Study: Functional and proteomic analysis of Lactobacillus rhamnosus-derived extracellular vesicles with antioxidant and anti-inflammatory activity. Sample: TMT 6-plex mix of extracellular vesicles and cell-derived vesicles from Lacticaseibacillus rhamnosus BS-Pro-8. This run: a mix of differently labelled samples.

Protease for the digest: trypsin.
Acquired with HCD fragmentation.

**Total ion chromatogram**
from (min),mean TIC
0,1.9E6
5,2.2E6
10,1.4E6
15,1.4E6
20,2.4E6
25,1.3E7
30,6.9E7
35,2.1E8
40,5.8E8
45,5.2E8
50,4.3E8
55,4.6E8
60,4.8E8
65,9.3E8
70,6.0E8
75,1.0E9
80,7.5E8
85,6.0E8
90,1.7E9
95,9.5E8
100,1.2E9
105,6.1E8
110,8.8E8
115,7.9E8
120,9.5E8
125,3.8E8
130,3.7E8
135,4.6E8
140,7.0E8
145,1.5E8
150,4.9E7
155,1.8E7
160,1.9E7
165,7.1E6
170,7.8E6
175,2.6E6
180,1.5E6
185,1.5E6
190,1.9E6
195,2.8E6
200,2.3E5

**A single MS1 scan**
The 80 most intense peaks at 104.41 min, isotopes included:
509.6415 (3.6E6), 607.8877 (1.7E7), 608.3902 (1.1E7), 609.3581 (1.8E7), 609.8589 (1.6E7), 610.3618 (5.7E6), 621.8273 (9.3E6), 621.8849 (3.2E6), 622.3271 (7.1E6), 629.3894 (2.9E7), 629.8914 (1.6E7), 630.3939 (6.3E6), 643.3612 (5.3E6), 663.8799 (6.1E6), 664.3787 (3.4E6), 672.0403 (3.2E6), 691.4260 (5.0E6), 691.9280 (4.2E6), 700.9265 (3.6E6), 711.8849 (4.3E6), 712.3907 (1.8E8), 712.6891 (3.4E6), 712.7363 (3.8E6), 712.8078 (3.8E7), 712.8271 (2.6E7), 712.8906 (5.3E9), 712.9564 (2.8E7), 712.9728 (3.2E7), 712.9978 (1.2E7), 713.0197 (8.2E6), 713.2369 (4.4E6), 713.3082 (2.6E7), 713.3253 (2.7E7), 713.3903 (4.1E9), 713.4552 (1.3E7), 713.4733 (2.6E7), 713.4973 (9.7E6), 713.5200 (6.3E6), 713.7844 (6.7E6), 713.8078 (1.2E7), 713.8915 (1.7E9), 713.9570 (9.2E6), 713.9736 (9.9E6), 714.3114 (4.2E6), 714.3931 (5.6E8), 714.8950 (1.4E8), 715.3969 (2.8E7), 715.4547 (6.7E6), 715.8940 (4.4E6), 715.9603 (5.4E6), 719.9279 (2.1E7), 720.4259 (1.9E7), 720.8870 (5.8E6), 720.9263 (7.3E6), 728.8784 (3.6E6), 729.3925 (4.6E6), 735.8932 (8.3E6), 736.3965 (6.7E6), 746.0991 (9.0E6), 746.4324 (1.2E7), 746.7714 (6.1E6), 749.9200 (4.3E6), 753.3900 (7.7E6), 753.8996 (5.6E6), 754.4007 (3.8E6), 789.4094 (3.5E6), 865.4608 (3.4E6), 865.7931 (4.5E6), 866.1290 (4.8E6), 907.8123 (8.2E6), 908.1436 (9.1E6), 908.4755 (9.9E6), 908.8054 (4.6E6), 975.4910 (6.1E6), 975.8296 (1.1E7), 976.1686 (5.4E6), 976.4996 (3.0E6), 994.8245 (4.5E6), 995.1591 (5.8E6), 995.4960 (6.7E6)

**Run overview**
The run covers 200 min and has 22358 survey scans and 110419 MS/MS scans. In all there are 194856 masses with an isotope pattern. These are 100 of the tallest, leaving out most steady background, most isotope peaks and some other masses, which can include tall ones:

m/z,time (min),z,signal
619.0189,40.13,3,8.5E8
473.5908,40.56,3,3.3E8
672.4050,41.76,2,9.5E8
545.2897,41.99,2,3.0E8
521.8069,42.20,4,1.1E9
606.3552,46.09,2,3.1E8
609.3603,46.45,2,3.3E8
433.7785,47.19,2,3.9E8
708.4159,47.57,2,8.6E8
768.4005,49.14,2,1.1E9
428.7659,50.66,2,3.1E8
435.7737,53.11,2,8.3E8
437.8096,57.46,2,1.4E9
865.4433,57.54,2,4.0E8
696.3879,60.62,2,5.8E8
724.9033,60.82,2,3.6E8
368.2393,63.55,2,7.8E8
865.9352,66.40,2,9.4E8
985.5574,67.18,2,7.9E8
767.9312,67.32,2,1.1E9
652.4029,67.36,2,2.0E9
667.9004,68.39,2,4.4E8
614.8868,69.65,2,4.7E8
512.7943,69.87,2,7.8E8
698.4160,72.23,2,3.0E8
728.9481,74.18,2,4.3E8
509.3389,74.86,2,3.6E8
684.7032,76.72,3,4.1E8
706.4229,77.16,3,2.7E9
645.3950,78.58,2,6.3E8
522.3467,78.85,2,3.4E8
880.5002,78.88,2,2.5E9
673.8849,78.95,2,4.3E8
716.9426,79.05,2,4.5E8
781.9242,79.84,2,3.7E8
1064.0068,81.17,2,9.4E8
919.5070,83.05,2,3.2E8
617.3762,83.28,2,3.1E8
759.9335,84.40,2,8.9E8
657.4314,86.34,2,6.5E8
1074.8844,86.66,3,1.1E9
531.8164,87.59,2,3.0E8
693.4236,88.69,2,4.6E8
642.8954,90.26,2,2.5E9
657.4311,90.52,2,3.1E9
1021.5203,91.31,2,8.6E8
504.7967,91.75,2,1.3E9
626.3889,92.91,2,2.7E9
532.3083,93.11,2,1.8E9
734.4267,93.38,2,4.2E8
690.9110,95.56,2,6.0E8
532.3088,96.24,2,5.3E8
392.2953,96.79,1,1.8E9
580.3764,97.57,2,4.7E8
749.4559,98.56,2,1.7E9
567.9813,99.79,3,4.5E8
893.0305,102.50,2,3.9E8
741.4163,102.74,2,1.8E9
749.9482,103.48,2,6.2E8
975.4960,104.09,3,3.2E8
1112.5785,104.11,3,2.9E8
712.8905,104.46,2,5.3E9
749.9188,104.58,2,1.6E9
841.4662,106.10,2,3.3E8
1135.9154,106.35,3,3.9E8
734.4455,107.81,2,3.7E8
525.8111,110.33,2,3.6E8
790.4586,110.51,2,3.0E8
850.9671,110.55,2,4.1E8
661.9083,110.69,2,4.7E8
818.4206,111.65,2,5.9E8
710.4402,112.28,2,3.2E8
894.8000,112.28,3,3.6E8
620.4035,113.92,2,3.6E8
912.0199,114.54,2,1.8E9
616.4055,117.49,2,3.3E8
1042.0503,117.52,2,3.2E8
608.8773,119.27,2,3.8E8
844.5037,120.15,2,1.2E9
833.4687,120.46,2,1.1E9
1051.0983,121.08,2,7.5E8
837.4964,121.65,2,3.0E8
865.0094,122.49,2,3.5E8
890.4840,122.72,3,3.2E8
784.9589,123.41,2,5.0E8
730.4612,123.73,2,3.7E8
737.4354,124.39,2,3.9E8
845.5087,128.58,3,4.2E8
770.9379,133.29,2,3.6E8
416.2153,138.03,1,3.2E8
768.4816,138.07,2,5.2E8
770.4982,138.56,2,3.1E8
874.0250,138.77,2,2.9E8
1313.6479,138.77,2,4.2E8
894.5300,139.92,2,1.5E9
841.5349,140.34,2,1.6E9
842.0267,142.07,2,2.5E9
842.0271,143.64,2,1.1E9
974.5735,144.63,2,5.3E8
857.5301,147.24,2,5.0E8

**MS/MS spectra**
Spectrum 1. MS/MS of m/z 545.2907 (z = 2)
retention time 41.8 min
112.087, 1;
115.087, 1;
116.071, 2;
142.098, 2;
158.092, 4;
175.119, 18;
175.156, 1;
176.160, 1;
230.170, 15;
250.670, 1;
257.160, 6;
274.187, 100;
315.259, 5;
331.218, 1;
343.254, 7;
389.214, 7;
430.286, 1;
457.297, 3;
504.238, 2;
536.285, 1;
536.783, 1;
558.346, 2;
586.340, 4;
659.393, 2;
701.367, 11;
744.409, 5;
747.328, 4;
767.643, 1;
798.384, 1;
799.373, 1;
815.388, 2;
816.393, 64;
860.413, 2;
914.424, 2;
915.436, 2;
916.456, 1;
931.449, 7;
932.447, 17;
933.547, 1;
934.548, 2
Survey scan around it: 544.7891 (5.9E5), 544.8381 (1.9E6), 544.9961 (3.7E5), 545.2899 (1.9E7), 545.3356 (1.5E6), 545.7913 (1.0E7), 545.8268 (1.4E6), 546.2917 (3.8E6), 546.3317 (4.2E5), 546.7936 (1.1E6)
Best candidate: (tmt)-INEDDVR (near certain)
Source protein: L-lactate oxidase (E6L36_03015, A0AB74IAN4)
Explained peaks:
y1 175.119
y2 274.187
y3 389.214
y4 504.238
y6 747.328
b1 343.254
b2 457.297
b3 586.340
b4 701.367
b5 816.393
y1-NH3 158.092
y2-NH3 257.160
b5-H2O 798.384
b5-NH3 799.373
a1 315.259
a3 558.346
p-H2O++ 536.285
immonium R-NH3 112.087
whole tag 230.170
p-H2O++ isotope 536.783

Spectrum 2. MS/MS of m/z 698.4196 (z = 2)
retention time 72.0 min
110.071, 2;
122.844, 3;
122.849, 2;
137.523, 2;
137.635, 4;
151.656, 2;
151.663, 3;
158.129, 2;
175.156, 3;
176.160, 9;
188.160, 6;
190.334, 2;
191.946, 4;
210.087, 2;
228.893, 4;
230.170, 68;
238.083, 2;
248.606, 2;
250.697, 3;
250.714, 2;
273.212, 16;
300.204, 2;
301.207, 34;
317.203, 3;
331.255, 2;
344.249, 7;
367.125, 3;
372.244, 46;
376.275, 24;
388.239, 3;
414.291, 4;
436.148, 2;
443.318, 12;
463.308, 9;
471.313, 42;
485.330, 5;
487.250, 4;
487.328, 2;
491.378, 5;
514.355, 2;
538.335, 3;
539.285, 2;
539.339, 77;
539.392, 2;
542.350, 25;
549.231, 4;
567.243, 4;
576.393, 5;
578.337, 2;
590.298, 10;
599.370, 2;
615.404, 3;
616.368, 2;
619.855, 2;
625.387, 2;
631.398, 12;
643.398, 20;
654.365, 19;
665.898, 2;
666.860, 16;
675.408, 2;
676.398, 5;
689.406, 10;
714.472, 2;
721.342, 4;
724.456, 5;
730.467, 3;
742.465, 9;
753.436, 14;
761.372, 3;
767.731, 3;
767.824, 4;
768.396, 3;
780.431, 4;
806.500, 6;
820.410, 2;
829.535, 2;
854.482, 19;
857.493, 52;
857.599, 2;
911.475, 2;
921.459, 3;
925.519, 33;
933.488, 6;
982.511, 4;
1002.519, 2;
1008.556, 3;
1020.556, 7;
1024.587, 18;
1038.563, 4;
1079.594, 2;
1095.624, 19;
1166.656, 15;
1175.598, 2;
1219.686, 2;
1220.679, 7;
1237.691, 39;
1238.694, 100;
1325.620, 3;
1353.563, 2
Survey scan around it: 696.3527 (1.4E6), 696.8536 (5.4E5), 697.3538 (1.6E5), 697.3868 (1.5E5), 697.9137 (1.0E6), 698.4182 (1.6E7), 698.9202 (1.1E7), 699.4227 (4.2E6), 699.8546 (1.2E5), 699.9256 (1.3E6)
Best candidate: (tmt)-AAVATVDYK(tmt) (near certain)
Source protein: Pyridoxamine 5'-phosphate oxidase family protein (BWR10_01100, A0A2A5L5E7)
Explained peaks:
y1 376.275
y2 539.339
y3 654.365
y4 753.436
y5 854.482
y6 925.519
y7 1024.587
y8 1095.624
b1 301.207
b2 372.244
b3 471.313
b4 542.350
b5 643.398
b6 742.465
b7 857.493
b8 1020.556
b5-H2O 625.387
b6-H2O 724.456
a1 273.212
a2 344.249
a3 443.318
a4 514.355
a5 615.404
a6 714.472
p-H2O++ 689.406
whole tag 230.170

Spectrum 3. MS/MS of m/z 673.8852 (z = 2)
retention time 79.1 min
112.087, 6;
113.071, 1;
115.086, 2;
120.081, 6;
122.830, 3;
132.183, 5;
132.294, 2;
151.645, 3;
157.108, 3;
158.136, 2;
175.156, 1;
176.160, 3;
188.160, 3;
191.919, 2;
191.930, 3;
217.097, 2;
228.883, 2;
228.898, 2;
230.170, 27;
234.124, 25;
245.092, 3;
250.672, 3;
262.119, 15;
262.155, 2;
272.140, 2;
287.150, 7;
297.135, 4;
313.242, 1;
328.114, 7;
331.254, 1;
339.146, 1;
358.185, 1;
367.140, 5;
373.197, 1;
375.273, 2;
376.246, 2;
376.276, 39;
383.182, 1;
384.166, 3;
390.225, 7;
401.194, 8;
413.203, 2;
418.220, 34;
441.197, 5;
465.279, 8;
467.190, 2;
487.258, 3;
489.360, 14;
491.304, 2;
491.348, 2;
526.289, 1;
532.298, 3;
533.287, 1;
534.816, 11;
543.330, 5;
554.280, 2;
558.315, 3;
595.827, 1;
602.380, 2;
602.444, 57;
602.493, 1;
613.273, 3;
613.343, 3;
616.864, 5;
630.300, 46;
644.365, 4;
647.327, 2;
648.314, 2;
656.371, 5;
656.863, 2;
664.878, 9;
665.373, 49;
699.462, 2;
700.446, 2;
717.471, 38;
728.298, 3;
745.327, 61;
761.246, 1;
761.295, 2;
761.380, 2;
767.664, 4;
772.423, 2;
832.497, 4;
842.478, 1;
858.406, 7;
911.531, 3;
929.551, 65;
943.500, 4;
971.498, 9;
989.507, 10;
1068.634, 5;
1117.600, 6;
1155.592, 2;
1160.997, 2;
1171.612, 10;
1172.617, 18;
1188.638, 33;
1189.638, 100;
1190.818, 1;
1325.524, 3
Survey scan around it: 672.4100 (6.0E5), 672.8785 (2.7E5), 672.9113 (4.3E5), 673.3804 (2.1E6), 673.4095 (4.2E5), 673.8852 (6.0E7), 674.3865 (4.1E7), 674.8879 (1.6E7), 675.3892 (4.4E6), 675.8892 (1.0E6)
Best candidate: NFRPDDLIK(tmt) (near certain)
Source protein: FAD-dependent oxidoreductase (E6L36_12780, A0A508YYN2)
Explained peaks:
y1 376.276
y2 489.360
y3 602.444
y4 717.471
y5 832.497
y6 929.551
y6++ 465.279
y7++ 543.330
y8++ 616.864
b2 262.119
b3 418.220
b5 630.300
b6 745.327
b7 858.406
b8 971.498
y4-H2O 699.462
y4-NH3 700.446
y7-NH3 1068.634
y7-NH3++ 534.816
b2-NH3 245.092
b3-NH3 401.194
b5-NH3 613.273
b6-NH3 728.298
a2 234.124
a3 390.225
a8 943.500
p-H2O++ 664.878
p-NH3++ 665.373
PDD internal 328.114
PDDL internal 441.197
PDDLI internal 554.280
immonium R-NH3 112.087
immonium F 120.081
whole tag 230.170

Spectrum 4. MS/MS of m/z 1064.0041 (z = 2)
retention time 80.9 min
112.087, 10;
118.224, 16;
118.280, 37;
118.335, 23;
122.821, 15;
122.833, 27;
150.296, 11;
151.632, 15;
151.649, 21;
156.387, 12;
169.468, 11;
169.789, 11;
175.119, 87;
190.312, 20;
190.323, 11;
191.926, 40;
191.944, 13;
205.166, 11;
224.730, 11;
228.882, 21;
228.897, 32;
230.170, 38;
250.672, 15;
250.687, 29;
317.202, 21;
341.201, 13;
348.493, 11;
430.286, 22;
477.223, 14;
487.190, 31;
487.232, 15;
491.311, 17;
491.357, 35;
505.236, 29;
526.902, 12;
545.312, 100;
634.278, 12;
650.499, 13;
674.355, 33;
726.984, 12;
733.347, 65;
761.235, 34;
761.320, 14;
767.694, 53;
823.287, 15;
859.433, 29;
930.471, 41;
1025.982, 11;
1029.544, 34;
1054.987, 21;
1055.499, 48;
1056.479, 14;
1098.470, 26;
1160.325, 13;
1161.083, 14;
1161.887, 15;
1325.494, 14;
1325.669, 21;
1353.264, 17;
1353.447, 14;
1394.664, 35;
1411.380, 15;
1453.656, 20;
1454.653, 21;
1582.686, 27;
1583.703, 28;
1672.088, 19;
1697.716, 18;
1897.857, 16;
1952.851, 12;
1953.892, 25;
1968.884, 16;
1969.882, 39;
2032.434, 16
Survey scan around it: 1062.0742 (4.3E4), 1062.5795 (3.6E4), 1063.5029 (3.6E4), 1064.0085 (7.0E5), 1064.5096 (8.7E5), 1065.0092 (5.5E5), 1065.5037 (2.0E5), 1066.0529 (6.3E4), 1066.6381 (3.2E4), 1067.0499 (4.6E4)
Best candidate: (tmt)-SLDEGQAVSYDVEQSDR (near certain)
Source protein: Cold-shock protein (BWR10_02770, A0A0D6UDG8)
Explained peaks:
y1 175.119
y4 505.236
y5 634.278
y6 733.347
y9 1098.470
y13 1453.656
y14 1582.686
y15 1697.716
b1 317.202
b2 430.286
b3 545.312
b4 674.355
b6 859.433
b7 930.471
b8 1029.544
b11 1394.664
p-NH3++ 1055.499
immonium R-NH3 112.087
whole tag 230.170
y13 isotope 1454.653

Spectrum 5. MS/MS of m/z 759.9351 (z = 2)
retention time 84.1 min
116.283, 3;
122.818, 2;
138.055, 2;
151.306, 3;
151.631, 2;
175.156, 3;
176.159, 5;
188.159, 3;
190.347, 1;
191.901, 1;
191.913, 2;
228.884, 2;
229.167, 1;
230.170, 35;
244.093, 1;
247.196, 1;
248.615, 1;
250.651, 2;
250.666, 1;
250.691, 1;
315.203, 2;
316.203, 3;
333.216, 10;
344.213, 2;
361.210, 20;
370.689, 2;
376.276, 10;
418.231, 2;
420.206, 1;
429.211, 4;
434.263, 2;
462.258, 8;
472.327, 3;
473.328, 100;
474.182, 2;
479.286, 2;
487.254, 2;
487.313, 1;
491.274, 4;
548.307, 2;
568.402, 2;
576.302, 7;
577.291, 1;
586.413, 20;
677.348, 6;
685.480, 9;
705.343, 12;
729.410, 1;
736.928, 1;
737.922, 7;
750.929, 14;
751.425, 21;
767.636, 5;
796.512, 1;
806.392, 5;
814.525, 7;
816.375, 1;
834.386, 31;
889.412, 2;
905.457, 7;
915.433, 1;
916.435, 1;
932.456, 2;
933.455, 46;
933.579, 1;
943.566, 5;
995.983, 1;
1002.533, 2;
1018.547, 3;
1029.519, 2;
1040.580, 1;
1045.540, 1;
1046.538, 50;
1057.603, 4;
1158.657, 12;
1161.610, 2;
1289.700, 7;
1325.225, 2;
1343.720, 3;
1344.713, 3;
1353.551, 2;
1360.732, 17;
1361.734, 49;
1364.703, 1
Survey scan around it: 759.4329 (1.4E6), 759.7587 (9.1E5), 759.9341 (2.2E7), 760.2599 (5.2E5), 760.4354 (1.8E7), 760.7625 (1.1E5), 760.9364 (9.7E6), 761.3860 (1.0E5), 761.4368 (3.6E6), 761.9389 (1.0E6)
Best candidate: (tmt)-MTNEEVLPK(tmt) (near certain)
Source protein: Acyl carrier protein (acpP, A0A0E3CZK3)
Explained peaks:
y1 376.276
y2 473.328
y3 586.413
y4 685.480
y5 814.525
y6 943.566
y7 1057.603
y8 1158.657
b1 361.210
b2 462.258
b3 576.302
b4 705.343
b5 834.386
b6 933.455
b7 1046.538
y3-H2O 568.402
y5-H2O 796.512
y7-NH3 1040.580
b5-H2O 816.375
b6-NH3 916.435
b7-NH3 1029.519
a1 333.216
a2 434.263
a3 548.307
a4 677.348
a5 806.392
a6 905.457
a7 1018.547
p-H2O++ 750.929
p-NH3++ 751.425
NE internal 244.093
TNEE internal 474.182
whole tag 230.170

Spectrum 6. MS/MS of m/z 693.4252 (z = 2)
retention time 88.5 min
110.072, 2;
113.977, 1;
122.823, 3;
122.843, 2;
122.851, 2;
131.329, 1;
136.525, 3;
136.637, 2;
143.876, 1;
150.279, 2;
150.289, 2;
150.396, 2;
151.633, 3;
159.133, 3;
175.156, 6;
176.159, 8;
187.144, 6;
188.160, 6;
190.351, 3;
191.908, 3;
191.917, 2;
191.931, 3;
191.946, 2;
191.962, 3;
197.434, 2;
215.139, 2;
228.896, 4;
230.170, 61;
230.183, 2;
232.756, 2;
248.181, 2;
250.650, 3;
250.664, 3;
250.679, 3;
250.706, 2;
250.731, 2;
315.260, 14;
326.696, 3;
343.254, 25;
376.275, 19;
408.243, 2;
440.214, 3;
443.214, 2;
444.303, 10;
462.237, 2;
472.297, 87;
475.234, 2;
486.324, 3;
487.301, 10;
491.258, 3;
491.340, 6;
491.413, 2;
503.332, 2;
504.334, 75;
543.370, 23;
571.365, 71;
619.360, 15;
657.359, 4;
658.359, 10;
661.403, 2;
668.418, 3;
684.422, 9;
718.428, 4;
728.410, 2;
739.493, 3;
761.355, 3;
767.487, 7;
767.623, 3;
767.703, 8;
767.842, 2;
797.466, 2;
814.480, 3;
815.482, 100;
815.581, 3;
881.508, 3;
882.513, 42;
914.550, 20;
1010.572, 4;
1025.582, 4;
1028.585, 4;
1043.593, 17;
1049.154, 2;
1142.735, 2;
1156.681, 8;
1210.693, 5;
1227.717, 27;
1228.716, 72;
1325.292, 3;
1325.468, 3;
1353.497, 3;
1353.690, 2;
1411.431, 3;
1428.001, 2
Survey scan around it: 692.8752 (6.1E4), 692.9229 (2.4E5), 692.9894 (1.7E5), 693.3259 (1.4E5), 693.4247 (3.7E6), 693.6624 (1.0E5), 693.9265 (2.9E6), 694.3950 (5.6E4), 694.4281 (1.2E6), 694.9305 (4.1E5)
Best candidate: (tmt)-LEVPVDQK(tmt) (near certain)
Source protein: Tagatose 1,6-diphosphate aldolase (lacD, A0A0E3CNA6)
Explained peaks:
y1 376.275
y2 504.334
y3 619.360
y4 718.428
y5 815.482
y5++ 408.243
y6 914.550
y7 1043.593
b1 343.254
b2 472.297
b3 571.365
b4 668.418
b5 767.487
b6 882.513
b7 1010.572
y2-H2O 486.324
y5-H2O 797.466
y7-H2O 1025.582
a1 315.260
a2 444.303
a3 543.370
a5 739.493
p-H2O++ 684.422
PVDQ internal 440.214
whole tag 230.170

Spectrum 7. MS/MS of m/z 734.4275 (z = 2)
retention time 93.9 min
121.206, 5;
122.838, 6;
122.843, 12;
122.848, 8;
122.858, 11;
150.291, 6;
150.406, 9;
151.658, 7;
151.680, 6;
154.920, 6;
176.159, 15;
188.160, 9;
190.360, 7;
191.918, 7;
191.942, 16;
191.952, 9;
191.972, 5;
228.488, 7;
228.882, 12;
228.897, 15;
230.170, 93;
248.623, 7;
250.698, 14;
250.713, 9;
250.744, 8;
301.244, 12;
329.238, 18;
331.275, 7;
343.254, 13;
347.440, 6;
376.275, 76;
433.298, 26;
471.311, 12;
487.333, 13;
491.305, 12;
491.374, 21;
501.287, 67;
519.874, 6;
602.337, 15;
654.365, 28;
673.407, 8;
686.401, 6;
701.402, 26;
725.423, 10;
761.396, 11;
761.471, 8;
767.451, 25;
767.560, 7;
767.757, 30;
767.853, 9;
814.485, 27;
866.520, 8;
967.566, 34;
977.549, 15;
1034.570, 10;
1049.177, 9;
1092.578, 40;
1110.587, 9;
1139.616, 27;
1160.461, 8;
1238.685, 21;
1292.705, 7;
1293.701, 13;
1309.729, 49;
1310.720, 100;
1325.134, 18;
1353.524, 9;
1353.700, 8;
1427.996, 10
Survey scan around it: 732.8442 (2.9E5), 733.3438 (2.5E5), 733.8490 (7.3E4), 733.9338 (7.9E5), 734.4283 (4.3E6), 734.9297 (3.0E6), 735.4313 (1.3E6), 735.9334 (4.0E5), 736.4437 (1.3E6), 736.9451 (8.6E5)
Best candidate: (tmt)-VGDTVLYDK(tmt) (near certain)
Source protein: Co-chaperonin GroES (groES, A0A0D6U5D8)
Explained peaks:
y1 376.275
y2 491.305
y3 654.365
y4 767.451
y5 866.520
y6 967.566
y8 1139.616
b1 329.238
b3 501.287
b4 602.337
b5 701.402
b6 814.485
b7 977.549
b8 1092.578
a1 301.244
a5 673.407
p-H2O++ 725.423
whole tag 230.170

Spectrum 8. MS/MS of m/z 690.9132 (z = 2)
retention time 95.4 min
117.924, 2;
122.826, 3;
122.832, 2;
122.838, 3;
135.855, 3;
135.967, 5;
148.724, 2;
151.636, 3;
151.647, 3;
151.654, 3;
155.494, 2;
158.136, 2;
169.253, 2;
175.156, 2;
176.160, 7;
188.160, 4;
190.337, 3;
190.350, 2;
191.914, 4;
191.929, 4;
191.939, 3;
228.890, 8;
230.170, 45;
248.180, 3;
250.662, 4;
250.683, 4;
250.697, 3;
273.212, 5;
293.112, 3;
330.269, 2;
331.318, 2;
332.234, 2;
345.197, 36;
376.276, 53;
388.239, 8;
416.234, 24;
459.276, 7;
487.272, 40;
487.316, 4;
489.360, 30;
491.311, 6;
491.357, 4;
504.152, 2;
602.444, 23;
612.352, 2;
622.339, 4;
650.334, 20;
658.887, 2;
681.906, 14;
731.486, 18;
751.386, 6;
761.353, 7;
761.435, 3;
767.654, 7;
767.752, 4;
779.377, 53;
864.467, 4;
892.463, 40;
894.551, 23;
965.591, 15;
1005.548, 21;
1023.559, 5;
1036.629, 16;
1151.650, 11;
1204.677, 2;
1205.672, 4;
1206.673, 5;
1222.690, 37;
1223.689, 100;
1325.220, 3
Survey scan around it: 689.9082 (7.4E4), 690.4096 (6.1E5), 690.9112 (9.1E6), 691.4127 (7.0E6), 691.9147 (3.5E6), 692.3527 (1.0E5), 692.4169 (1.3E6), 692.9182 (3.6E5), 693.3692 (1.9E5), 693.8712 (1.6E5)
Best candidate: (tmt)-DAAYEIIK(tmt) (near certain)
Source protein: L-lactate dehydrogenase (ldh, A0AAX0JZY7)
Explained peaks:
y1 376.276
y2 489.360
y3 602.444
y4 731.486
y5 894.551
y6 965.591
y7 1036.629
b1 345.197
b2 416.234
b3 487.272
b4 650.334
b5 779.377
b6 892.463
b7 1005.548
a2 388.239
a3 459.276
a4 622.339
a5 751.386
a6 864.467
p-H2O++ 681.906
YE internal 293.112
whole tag 230.170

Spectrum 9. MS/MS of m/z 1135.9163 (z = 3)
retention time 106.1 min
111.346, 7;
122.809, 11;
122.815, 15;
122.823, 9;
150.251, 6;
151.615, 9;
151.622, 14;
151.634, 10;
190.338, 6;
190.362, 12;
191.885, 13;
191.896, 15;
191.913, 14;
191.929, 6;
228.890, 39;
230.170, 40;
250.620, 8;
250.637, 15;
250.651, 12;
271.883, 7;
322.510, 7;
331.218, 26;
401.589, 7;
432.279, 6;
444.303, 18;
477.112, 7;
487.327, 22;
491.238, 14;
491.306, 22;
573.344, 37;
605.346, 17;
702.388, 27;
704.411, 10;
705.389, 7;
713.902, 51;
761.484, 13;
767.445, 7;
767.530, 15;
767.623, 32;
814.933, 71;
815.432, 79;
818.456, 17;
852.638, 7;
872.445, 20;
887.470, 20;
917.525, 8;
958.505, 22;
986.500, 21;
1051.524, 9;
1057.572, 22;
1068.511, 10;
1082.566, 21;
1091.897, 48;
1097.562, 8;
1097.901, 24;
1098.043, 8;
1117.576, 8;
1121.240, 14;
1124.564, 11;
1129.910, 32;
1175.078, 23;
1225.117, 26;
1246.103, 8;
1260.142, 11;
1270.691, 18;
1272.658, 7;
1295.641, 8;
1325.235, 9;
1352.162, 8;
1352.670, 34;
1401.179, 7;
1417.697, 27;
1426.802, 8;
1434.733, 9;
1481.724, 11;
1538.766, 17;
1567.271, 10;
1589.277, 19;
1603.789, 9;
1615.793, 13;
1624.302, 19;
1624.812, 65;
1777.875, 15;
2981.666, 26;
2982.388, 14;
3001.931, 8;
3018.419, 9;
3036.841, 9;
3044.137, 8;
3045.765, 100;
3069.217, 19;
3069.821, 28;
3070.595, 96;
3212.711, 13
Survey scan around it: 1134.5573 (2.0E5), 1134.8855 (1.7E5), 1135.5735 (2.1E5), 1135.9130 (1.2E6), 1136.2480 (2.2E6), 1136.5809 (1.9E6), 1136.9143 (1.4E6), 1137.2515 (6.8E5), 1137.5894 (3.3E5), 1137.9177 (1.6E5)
Best candidate: (tmt)-TLEEGQAVTFEVEDSDRGPQAVNVNK(tmt)D (near certain)
Source protein: Cold-shock protein (BWR10_05255, A0A0D6U4B7)
Explained peaks:
y2 491.306
y3 605.346
y4 704.411
y5 818.456
y6 917.525
y10 1270.691
y11 1426.802
y11++ 713.902
y13++ 814.933
y14++ 872.445
y16++ 986.500
y18++ 1124.564
y19++ 1175.078
y21++ 1260.142
y23++ 1352.670
y25++ 1481.724
b1 331.218
b2 444.303
b3 573.344
b4 702.388
b6 887.470
b7 958.505
b8 1057.572
b11 1434.733
b14 1777.875
b17++ 1068.511
b24++ 1401.179
y11-NH3++ 705.389
b11-NH3 1417.697
p-H2O+++ 1129.910
whole tag 230.170
y13++ isotope 815.432

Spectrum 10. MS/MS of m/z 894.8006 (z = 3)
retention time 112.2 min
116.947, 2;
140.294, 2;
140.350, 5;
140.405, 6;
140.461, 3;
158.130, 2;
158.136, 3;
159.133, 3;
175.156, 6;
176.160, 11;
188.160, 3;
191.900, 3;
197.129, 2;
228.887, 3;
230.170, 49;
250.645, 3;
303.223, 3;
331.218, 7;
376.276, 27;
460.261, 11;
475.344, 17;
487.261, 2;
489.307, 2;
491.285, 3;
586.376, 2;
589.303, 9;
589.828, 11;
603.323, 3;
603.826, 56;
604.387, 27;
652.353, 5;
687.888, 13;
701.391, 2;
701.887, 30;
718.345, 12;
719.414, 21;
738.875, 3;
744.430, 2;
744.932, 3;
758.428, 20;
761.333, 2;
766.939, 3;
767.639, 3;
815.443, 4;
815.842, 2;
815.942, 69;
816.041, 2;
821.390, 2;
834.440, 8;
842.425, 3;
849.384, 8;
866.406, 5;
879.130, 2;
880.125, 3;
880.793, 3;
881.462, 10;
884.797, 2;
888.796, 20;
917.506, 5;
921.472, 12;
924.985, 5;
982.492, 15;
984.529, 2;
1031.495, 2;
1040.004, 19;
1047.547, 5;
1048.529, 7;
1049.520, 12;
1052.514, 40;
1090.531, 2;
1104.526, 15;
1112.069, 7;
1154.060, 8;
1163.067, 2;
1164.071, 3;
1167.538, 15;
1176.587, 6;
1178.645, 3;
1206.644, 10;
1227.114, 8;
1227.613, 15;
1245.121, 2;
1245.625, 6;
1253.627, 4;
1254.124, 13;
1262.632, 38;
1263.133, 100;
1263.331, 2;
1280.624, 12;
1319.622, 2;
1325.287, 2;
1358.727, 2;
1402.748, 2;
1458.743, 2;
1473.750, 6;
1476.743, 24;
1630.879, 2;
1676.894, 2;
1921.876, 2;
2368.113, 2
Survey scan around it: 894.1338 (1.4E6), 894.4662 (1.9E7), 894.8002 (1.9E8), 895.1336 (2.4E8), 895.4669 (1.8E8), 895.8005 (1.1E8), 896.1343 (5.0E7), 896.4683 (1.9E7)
Best candidate: (tmt)-TEEEMK(tmt)PVLDMSDDEVK(tmt) (near certain)
Source protein: Uncharacterized protein (BWR10_11775, A0A0E3CPJ0)
Explained peaks:
y1 376.276
y2 475.344
y3 604.387
y4 719.414
y5 834.440
y6 921.472
y7 1052.514
y8 1167.538
y9 1280.624
y11 1476.743
y11++ 738.875
y12++ 917.506
y14++ 1047.547
y15++ 1112.069
y16++ 1176.587
b1 331.218
b2 460.261
b3 589.303
b4 718.345
b5 849.384
b6 1206.644
b6++ 603.826
b7++ 652.353
b8++ 701.887
b9++ 758.428
b10 1630.879
b10++ 815.942
b11++ 881.462
b12++ 924.985
b13++ 982.492
b14++ 1040.004
b15++ 1104.526
b16++ 1154.060
y3-H2O 586.376
y11-H2O 1458.743
b14-NH3++ 1031.495
a1 303.223
a5 821.390
a6 1178.645
p-H2O+++ 888.796
PV internal 197.129
MK(tmt) internal 489.307
whole tag 230.170

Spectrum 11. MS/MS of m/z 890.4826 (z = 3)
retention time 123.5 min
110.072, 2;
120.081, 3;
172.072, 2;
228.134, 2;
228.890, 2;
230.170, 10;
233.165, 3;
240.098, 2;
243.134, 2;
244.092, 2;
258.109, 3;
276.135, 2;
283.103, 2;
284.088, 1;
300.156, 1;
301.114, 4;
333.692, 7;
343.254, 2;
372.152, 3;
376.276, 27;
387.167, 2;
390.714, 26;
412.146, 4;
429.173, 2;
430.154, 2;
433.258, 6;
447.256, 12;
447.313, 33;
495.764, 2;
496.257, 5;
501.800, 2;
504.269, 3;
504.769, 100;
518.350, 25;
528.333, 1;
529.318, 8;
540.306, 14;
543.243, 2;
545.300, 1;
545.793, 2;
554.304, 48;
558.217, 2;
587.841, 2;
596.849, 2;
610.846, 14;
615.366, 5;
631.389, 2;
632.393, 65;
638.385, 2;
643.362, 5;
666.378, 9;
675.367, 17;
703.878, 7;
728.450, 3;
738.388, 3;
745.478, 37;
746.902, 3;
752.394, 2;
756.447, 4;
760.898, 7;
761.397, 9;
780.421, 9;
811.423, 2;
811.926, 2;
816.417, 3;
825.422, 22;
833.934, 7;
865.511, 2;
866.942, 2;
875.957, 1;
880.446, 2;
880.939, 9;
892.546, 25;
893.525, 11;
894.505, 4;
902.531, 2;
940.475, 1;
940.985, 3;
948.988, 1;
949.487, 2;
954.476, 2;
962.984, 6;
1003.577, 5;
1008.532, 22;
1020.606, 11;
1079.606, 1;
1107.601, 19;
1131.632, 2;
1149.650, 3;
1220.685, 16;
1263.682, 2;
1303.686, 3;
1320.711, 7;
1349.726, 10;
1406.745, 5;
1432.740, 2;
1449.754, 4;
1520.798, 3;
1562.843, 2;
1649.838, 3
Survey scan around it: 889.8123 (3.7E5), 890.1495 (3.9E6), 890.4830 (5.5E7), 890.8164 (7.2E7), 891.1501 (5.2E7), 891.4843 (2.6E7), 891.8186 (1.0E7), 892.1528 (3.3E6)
Best candidate: (tmt)-LGEHNIDVLEGNEQFINAAK(tmt) (near certain)
Source protein: Trypsin (P00761, Sus scrofa), a common contaminant
Explained peaks:
y1 376.276
y2 447.313
y3 518.350
y4 632.393
y5 745.478
y6 892.546
y7 1020.606
y8 1149.650
y9 1263.682
y10 1320.711
y11 1449.754
y12 1562.843
b1 343.254
b3 529.318
b4 666.378
b4++ 333.692
b5 780.421
b5++ 390.714
b6++ 447.256
b7 1008.532
b7++ 504.769
b8 1107.601
b8++ 554.304
b9 1220.685
b9++ 610.846
b10 1349.726
b10++ 675.367
b11 1406.745
b11++ 703.878
b12 1520.798
b12++ 760.898
b13 1649.838
b13++ 825.422
b15++ 962.984
y4-NH3 615.366
y5-NH3 728.450
y7-NH3 1003.577
y8-H2O 1131.632
y10-NH3 1303.686
y11-NH3 1432.740
b7-H2O++ 495.764
b7-NH3++ 496.257
b8-H2O++ 545.300
b8-NH3++ 545.793
b13-H2O++ 816.417
b14-H2O++ 880.446
b14-NH3++ 880.939
b15-NH3++ 954.476
a4 638.385
a8 1079.606
GN internal 172.072
NI internal 228.134
EQ-H2O internal 240.098
LE internal 243.134
NE internal 244.092
EQ internal 258.109
QF internal 276.135
EGN-H2O internal 283.103
LEG internal 300.156
EGN internal 301.114
NEQ internal 372.152
GNEQ internal 429.173
EGNE internal 430.154
immonium H 110.072
immonium F 120.081
whole tag 230.170
b12++ isotope 761.397

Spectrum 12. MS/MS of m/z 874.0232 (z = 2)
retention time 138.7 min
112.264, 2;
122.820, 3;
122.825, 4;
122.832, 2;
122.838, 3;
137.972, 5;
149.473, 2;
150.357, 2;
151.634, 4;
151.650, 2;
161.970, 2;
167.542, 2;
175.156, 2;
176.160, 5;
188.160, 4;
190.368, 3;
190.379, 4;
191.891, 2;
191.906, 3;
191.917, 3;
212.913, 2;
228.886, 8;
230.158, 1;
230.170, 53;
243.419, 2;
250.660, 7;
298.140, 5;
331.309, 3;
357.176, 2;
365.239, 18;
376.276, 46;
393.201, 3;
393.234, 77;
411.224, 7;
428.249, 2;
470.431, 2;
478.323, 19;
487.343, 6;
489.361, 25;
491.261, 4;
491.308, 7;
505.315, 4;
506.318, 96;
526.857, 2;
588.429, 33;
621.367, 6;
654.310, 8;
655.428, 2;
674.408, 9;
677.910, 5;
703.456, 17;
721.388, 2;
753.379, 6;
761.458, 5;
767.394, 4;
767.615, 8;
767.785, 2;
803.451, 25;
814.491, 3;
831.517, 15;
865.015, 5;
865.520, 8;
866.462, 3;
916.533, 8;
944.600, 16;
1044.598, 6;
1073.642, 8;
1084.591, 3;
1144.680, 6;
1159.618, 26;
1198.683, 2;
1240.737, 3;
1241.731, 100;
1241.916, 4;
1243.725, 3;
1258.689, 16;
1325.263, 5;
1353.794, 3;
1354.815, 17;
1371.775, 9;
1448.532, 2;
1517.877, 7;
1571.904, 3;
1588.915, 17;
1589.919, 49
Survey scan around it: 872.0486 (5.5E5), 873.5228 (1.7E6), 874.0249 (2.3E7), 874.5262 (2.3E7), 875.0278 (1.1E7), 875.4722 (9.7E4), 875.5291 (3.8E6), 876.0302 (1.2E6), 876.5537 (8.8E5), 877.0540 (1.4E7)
Best candidate: (tmt)-YLPAELQDVIK(tmt) (near certain)
Source protein: Aminopeptidase (CYJ91_13175, A0AAP8IZ23)
Explained peaks:
y1 376.276
y2 489.361
y3 588.429
y4 703.456
y5 831.517
y6 944.600
y7 1073.642
y8 1144.680
y9 1241.731
y9++ 621.367
y10 1354.815
y10++ 677.910
b1 393.234
b2 506.318
b4 674.408
b5 803.451
b6 916.533
b7 1044.598
b8 1159.618
b9 1258.689
b10 1371.775
y5-NH3 814.491
a1 365.239
a2 478.323
p-H2O++ 865.015
p-NH3++ 865.520
PAE internal 298.140
LQD internal 357.176
LPAE internal 411.224
PAELQD internal 654.310
whole tag 230.170

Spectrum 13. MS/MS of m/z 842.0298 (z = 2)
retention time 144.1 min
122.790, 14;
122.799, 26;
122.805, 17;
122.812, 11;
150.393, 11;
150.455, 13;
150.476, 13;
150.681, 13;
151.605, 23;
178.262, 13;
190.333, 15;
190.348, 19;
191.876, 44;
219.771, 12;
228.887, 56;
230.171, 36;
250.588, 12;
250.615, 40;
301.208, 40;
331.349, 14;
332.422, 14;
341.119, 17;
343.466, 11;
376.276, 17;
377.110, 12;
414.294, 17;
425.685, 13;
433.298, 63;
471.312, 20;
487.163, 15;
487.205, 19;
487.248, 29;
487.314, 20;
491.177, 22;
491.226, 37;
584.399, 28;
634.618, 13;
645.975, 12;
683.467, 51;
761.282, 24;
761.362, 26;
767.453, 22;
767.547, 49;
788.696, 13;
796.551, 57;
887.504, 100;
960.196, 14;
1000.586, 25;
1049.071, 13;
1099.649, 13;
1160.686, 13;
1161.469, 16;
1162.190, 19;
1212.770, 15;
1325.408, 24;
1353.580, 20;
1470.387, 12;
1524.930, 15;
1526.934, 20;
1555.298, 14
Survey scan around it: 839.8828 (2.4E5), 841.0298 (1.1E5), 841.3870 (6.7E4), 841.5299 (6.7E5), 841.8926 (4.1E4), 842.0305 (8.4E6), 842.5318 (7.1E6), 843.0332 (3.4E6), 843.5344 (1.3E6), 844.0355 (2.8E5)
Best candidate: (tmt)-AIGLVIPELN(deam)GK(tmt) (near certain)
Source protein: Glyceraldehyde-3-phosphate dehydrogenase (gap, A0A0E3CRJ7)
Explained peaks:
y1 376.276
y2 433.298
y6 887.504
y7 1000.586
y8 1099.649
b1 301.208
b2 414.294
b3 471.312
b4 584.399
b5 683.467
b6 796.551
whole tag 230.171

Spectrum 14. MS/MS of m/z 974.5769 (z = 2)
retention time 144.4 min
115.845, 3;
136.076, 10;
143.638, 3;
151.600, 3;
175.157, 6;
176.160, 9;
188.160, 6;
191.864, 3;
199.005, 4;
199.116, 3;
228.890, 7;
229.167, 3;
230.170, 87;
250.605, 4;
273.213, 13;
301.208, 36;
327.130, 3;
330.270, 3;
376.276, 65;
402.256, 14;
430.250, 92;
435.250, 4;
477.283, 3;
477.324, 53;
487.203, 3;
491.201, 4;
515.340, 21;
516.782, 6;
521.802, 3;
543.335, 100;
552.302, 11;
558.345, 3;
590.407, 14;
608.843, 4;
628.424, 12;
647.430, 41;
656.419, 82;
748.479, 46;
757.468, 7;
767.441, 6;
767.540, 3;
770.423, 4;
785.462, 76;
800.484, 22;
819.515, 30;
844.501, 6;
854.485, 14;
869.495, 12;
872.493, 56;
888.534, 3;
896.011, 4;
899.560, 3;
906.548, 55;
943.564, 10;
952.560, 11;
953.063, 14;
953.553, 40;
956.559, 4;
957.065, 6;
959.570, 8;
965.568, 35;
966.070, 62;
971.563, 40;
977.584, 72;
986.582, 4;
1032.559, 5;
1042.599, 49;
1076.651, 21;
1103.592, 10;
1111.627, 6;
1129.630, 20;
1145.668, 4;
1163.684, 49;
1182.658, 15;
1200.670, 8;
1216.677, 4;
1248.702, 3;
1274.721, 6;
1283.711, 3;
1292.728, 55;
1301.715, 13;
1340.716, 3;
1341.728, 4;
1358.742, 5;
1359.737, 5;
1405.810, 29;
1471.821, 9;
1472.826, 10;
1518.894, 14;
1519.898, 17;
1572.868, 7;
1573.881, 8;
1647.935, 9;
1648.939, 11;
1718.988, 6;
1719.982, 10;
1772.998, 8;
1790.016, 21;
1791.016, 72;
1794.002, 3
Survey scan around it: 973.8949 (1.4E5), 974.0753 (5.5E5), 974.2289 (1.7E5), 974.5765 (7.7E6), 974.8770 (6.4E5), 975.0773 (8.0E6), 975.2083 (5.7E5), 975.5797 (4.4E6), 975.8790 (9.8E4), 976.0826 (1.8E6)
Best candidate: (tmt)-AELIESVASATGLTK(tmt) (near certain)
Source protein: DNA-binding protein HU (BWR10_06645, A0A2A5L9L1)
Explained peaks:
y1 376.276
y2 477.324
y3 590.407
y4 647.430
y5 748.479
y6 819.515
y7 906.548
y8 977.584
y9 1076.651
y10 1163.684
y11 1292.728
y12 1405.810
y13 1518.894
y14 1647.935
b1 301.208
b2 430.250
b3 543.335
b4 656.419
b5 785.462
b6 872.493
b7 971.563
b8 1042.599
b9 1129.630
b10 1200.670
b11 1301.715
b12 1358.742
b13 1471.821
b14 1572.868
y7-H2O 888.534
y8-H2O 959.570
y10-H2O 1145.668
y11-H2O 1274.721
b6-H2O 854.485
b7-H2O 953.553
b9-H2O 1111.627
b10-H2O 1182.658
b11-H2O 1283.711
b12-H2O 1340.716
a1 273.213
a2 402.256
a3 515.340
a4 628.424
a5 757.468
a6 844.501
a7 943.564
p-H2O++ 965.568
whole tag 230.170
p-H2O++ isotope 966.070
b12-H2O isotope 1341.728
b12 isotope 1359.737
b13 isotope 1472.826
y13 isotope 1519.898
b14 isotope 1573.881
y14 isotope 1648.939

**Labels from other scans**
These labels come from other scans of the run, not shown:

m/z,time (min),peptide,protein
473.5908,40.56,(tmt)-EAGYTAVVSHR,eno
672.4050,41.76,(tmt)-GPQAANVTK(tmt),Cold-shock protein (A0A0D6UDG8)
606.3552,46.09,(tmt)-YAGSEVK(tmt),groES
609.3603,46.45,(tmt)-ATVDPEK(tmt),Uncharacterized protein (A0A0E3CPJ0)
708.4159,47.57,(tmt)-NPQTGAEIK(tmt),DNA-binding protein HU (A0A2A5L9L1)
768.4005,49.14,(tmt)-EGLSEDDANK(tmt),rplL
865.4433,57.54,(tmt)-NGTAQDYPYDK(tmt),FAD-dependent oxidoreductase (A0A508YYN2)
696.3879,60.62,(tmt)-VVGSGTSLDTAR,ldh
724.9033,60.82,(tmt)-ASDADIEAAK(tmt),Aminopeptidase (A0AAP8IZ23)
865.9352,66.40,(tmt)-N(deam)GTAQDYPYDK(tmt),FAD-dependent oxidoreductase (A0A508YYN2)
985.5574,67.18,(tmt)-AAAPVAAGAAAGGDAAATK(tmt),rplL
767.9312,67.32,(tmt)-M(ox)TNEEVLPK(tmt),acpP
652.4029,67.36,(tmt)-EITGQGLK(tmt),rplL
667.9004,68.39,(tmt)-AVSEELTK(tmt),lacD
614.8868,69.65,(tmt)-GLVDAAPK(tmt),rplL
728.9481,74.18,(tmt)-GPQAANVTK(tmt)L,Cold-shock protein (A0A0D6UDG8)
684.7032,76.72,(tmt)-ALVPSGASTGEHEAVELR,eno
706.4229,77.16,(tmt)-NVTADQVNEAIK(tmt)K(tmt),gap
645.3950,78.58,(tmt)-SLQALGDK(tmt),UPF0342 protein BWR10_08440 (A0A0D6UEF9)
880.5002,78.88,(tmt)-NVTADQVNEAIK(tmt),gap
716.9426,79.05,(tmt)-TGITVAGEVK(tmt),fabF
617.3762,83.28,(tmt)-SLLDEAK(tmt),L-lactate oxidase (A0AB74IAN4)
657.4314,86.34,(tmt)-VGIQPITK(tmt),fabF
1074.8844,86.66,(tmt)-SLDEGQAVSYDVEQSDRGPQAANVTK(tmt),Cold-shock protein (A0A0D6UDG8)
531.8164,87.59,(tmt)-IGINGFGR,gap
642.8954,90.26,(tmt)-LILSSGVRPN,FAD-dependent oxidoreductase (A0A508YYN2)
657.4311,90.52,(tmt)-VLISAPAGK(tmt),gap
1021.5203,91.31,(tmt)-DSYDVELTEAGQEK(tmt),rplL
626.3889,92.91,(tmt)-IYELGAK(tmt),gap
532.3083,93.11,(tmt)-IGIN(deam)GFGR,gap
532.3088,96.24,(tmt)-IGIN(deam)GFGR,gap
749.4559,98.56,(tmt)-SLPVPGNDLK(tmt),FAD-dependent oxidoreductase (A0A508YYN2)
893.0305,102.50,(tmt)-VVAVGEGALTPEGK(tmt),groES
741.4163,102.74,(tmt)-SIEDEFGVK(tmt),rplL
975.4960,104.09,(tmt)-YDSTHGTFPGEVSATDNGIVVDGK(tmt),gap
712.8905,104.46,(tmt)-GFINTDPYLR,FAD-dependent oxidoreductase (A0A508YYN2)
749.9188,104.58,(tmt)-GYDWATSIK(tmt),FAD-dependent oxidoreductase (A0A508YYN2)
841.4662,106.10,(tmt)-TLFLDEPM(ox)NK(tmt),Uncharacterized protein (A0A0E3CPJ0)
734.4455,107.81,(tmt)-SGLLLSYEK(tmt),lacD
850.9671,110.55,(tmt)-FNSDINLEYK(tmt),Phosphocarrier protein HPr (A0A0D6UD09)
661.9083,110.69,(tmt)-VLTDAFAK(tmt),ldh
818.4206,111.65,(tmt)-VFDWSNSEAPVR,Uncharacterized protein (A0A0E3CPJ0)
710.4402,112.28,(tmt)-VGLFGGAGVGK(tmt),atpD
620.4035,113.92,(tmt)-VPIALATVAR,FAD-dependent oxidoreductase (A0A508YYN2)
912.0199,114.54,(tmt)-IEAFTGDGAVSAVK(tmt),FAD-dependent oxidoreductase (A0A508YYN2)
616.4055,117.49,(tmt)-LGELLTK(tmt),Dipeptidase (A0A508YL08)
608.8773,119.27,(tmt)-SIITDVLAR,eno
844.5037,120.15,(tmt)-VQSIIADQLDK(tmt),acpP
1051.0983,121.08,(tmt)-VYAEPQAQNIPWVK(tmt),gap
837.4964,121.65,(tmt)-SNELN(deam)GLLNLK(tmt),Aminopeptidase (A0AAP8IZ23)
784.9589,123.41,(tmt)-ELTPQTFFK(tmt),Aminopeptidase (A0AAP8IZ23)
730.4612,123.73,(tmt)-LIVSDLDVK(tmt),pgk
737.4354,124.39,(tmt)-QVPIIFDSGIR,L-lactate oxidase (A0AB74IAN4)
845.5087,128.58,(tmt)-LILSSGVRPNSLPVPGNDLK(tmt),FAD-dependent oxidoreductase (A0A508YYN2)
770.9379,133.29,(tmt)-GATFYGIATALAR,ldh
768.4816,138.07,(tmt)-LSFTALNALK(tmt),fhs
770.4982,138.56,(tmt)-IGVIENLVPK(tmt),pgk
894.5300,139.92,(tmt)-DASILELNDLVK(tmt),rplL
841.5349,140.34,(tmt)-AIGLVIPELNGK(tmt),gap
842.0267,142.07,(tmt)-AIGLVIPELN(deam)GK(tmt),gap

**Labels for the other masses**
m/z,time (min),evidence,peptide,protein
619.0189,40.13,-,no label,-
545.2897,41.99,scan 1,(tmt)-INEDDVR,L-lactate oxidase (A0AB74IAN4)
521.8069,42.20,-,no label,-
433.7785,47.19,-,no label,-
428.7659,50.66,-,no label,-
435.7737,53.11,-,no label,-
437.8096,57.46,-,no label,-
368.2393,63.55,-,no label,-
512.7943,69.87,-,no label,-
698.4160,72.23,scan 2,(tmt)-AAVATVDYK(tmt),Pyridoxamine 5'-phosphate oxidase family protein (A0A2A5L5E7)
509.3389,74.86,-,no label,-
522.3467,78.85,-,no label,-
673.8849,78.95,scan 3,NFRPDDLIK(tmt),FAD-dependent oxidoreductase (A0A508YYN2)
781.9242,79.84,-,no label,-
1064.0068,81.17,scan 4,(tmt)-SLDEGQAVSYDVEQSDR,Cold-shock protein (A0A0D6UDG8)
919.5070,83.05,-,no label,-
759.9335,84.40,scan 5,(tmt)-MTNEEVLPK(tmt),acpP
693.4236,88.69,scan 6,(tmt)-LEVPVDQK(tmt),lacD
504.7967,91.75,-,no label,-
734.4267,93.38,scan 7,(tmt)-VGDTVLYDK(tmt),groES
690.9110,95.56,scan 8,(tmt)-DAAYEIIK(tmt),ldh
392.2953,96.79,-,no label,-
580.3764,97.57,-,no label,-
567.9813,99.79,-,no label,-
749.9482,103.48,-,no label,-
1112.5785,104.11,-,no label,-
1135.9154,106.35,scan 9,(tmt)-TLEEGQAVTFEVEDSDRGPQAVNVNK(tmt)D,Cold-shock protein (A0A0D6U4B7)
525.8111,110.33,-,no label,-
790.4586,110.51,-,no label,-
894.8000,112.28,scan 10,(tmt)-TEEEMK(tmt)PVLDMSDDEVK(tmt),Uncharacterized protein (A0A0E3CPJ0)
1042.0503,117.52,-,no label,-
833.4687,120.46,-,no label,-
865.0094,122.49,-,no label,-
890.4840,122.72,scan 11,(tmt)-LGEHNIDVLEGNEQFINAAK(tmt),"Trypsin (P00761) of Sus scrofa, a contaminant"
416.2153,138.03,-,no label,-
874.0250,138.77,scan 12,(tmt)-YLPAELQDVIK(tmt),Aminopeptidase (A0AAP8IZ23)
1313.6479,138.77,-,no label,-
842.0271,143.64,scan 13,(tmt)-AIGLVIPELN(deam)GK(tmt),gap
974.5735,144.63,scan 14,(tmt)-AELIESVASATGLTK(tmt),DNA-binding protein HU (A0A2A5L9L1)
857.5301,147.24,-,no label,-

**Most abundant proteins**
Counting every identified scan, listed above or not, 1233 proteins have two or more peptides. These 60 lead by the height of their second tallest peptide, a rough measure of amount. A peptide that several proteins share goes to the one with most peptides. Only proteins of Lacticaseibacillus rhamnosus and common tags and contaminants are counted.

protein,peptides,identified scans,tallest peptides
"Glyceraldehyde-3-phosphate dehydrogenase (gap, A0A0E3CRJ7)",62,178,3.1E9 2.7E9 2.7E9
"FAD-dependent oxidoreductase (E6L36_12780, A0A508YYN2)",92,175,5.3E9 2.5E9 1.8E9
"Large ribosomal subunit protein bL12 (rplL, A0A171J6U3)",26,67,2.0E9 1.8E9 1.5E9
"Acyl carrier protein (acpP, A0A0E3CZK3)",8,42,1.2E9 1.1E9 1.2E8
"Cold-shock protein (BWR10_02770, A0A0D6UDG8)",10,40,1.1E9 9.5E8 9.4E8
"L-lactate dehydrogenase (ldh, A0AAX0JZY7)",24,59,6.0E8 5.8E8 4.7E8
"DNA-binding protein HU (BWR10_06645, A0A2A5L9L1)",16,42,8.6E8 5.3E8 1.3E8
"3-oxoacyl-[acyl-carrier-protein] synthase 2 (fabF, A0AB74IBG8)",28,54,6.5E8 4.5E8 4.0E7
"Tagatose 1,6-diphosphate aldolase (lacD, A0A0E3CNA6)",34,63,4.6E8 4.4E8 3.7E8
"Co-chaperonin GroES (groES, A0A0D6U5D8)",7,17,4.2E8 3.9E8 3.1E8
"Enolase (eno, A0A171JAF8)",30,74,4.1E8 3.8E8 3.3E8
"Aminopeptidase (CYJ91_13175, A0AAP8IZ23)",45,100,5.0E8 3.6E8 3.0E8
"Uncharacterized protein (BWR10_11775, A0A0E3CPJ0)",9,50,5.9E8 3.6E8 3.3E8
"L-lactate oxidase (E6L36_03015, A0AB74IAN4)",28,72,3.9E8 3.1E8 3.0E8
"Phosphoglycerate kinase (pgk, A0A0E3D3P6)",38,70,3.7E8 3.1E8 2.7E8
"Pyruvate kinase (pyk, A0A7Y7UHL5)",38,87,2.8E8 2.6E8 2.3E8
"Formate--tetrahydrofolate ligase (fhs, A0A7Y7QGR9)",25,57,5.2E8 2.6E8 2.2E8
"ATP synthase subunit alpha (atpA, A0A508Z424)",28,54,2.5E8 2.5E8 2.3E8
"UPF0342 protein BWR10_08440 (BWR10_08440, A0A0D6UEF9)",13,40,6.3E8 2.5E8 1.4E8
"ATP synthase subunit beta (atpD, A0A171J9P8)",32,65,3.2E8 2.4E8 2.2E8
"Chaperonin GroEL (groL, A0AAP8J127)",34,59,2.8E8 2.4E8 2.0E8
"Cold-shock protein (BWR10_05255, A0A0D6U4B7)",11,28,3.9E8 2.2E8 1.5E8
"Trypsin (P00761, Sus scrofa), a common contaminant",11,34,3.2E8 2.1E8 3.5E7
"Elongation factor Tu (tuf, A0A0D6UBJ9)",24,45,2.5E8 2.0E8 1.7E8
"Phosphocarrier protein HPr (BWR10_08630, A0A0D6UD09)",4,14,4.1E8 2.0E8 9.2E7
"Probable nitronate monooxygenase (BWR10_10110, A0A171J788)",18,37,2.5E8 1.9E8 6.2E7
"Glucose-1-phosphate thymidylyltransferase (rmlA, Q58Z18)",18,25,1.9E8 1.6E8 1.2E8
"Aminopeptidase (BWR10_02515, A0AAX0K401)",44,73,1.6E8 1.5E8 1.4E8
"Dipeptidase (BWR10_00190, A0A508YL08)",16,30,3.3E8 1.5E8 1.4E8
"PTS fructose transporter subunit IIA (BWR10_01640, A0A5P5Z9H6)",7,25,2.2E8 1.5E8 4.1E7
"Ribonucleoside-diphosphate reductase subunit beta (BWR10_07075, A0AAC9LWH2)",12,20,1.8E8 1.5E8 1.7E7
"Beta sliding clamp (dnaN, A0A508YNW7)",17,25,2.4E8 1.4E8 8.6E7
"Pyridoxamine 5'-phosphate oxidase family protein (BWR10_01100, A0A2A5L5E7)",15,25,3.0E8 1.4E8 7.6E7
"Large ribosomal subunit protein uL10 (rplJ, A0A0E3CQD1)",14,22,1.6E8 1.4E8 1.1E8
"2,3-bisphosphoglycerate-dependent phosphoglycerate mutase (gpmA, A0A2A5L7N8)",13,19,1.5E8 1.3E8 1.2E8
"3-hydroxyacyl-[acyl-carrier-protein] dehydratase (fabZ, A0A0D6U5M7)",8,16,1.5E8 1.3E8 1.0E8
"Cell cycle protein GpsB (gpsB, A0A0E3CN75)",8,14,1.6E8 1.3E8 4.6E7
"6-phosphogluconate dehydrogenase, decarboxylating (gndA, A0A2A5L6Z9)",29,49,1.7E8 1.2E8 1.1E8
"Dipeptidase (E6L36_04890, A0A508YP96)",26,45,1.8E8 1.2E8 7.6E7
"Choloylglycine hydrolase (BWR10_02285, A0AAC9LZK7)",13,19,1.7E8 1.2E8 9.1E7
"PTS system mannose-specific EIIAB component (manX, A0A0D6U8M1)",21,36,1.3E8 1.1E8 9.4E7
"30S ribosomal protein S1 (rpsA, A0A0E3CNN1)",21,28,1.3E8 1.1E8 1.1E8
"DHH family phosphoesterase (BWR10_03570, A0AAP7FZB0)",14,27,1.1E8 1.1E8 8.0E7
"YtxH domain-containing protein (E6L36_11020, A0A508Z4Q9)",12,19,1.6E8 1.1E8 5.2E7
"PTS mannose family transporter subunit IID (BWR10_13895, A0A0E3CLY7)",9,17,2.8E8 1.1E8 7.2E7
"Chaperone protein DnaK (dnaK, A0A171J8M4)",46,66,1.0E8 1.0E8 9.9E7
"Large ribosomal subunit protein uL4 (rplD, A0A2A5L2Z6)",9,14,1.0E8 1.0E8 3.2E7
"ABC transporter substrate-binding protein (CYJ91_04450, A0A0E3CQZ4)",31,73,1.4E8 9.8E7 9.8E7
"Large ribosomal subunit protein uL22 (rplV, A0AAX0JZN4)",7,9,1.0E8 9.8E7 6.4E7
"phosphoenolpyruvate--glycerone phosphotransferase (dhaL, A0A7Y7QHE9)",11,24,1.2E8 9.1E7 7.1E7
"Oligopeptide ABC transporter substrate-binding protein (H0N82_03755, A0A853J255)",33,66,1.2E8 9.0E7 7.8E7
"Glucose-6-phosphate isomerase (pgi, A0A171J9Z4)",25,39,2.1E8 9.0E7 4.7E7
"FAD-dependent oxidoreductase (CYJ91_11155, A0A249DBG0)",18,32,1.1E8 8.9E7 8.6E7
"Small ribosomal subunit protein uS10 (rpsJ, A0A0E3CQ80)",7,12,1.2E8 8.9E7 6.5E7
"Probable manganese-dependent inorganic pyrophosphatase (H0N82_04695, A0A853J2F6)",16,24,1.0E8 8.5E7 4.1E7
"Small ribosomal subunit protein uS17 (rpsQ, J7M7G2)",6,9,1.3E8 8.5E7 3.2E6
"Large ribosomal subunit protein uL11 (rplK, A0A0D6U4B9)",6,11,8.1E7 8.0E7 6.1E7
"Beta-hydroxyacyl-ACP dehydratase (BWR10_10130, A0A0E3CKT3)",6,8,1.1E8 7.6E7 4.2E7
"Trigger factor (tig, A0AAP8LX14)",31,44,1.0E8 7.2E7 6.4E7
"Uncharacterized protein (E6L36_03465, A0A508Z2K8)",6,6,7.8E7 7.0E7 6.8E7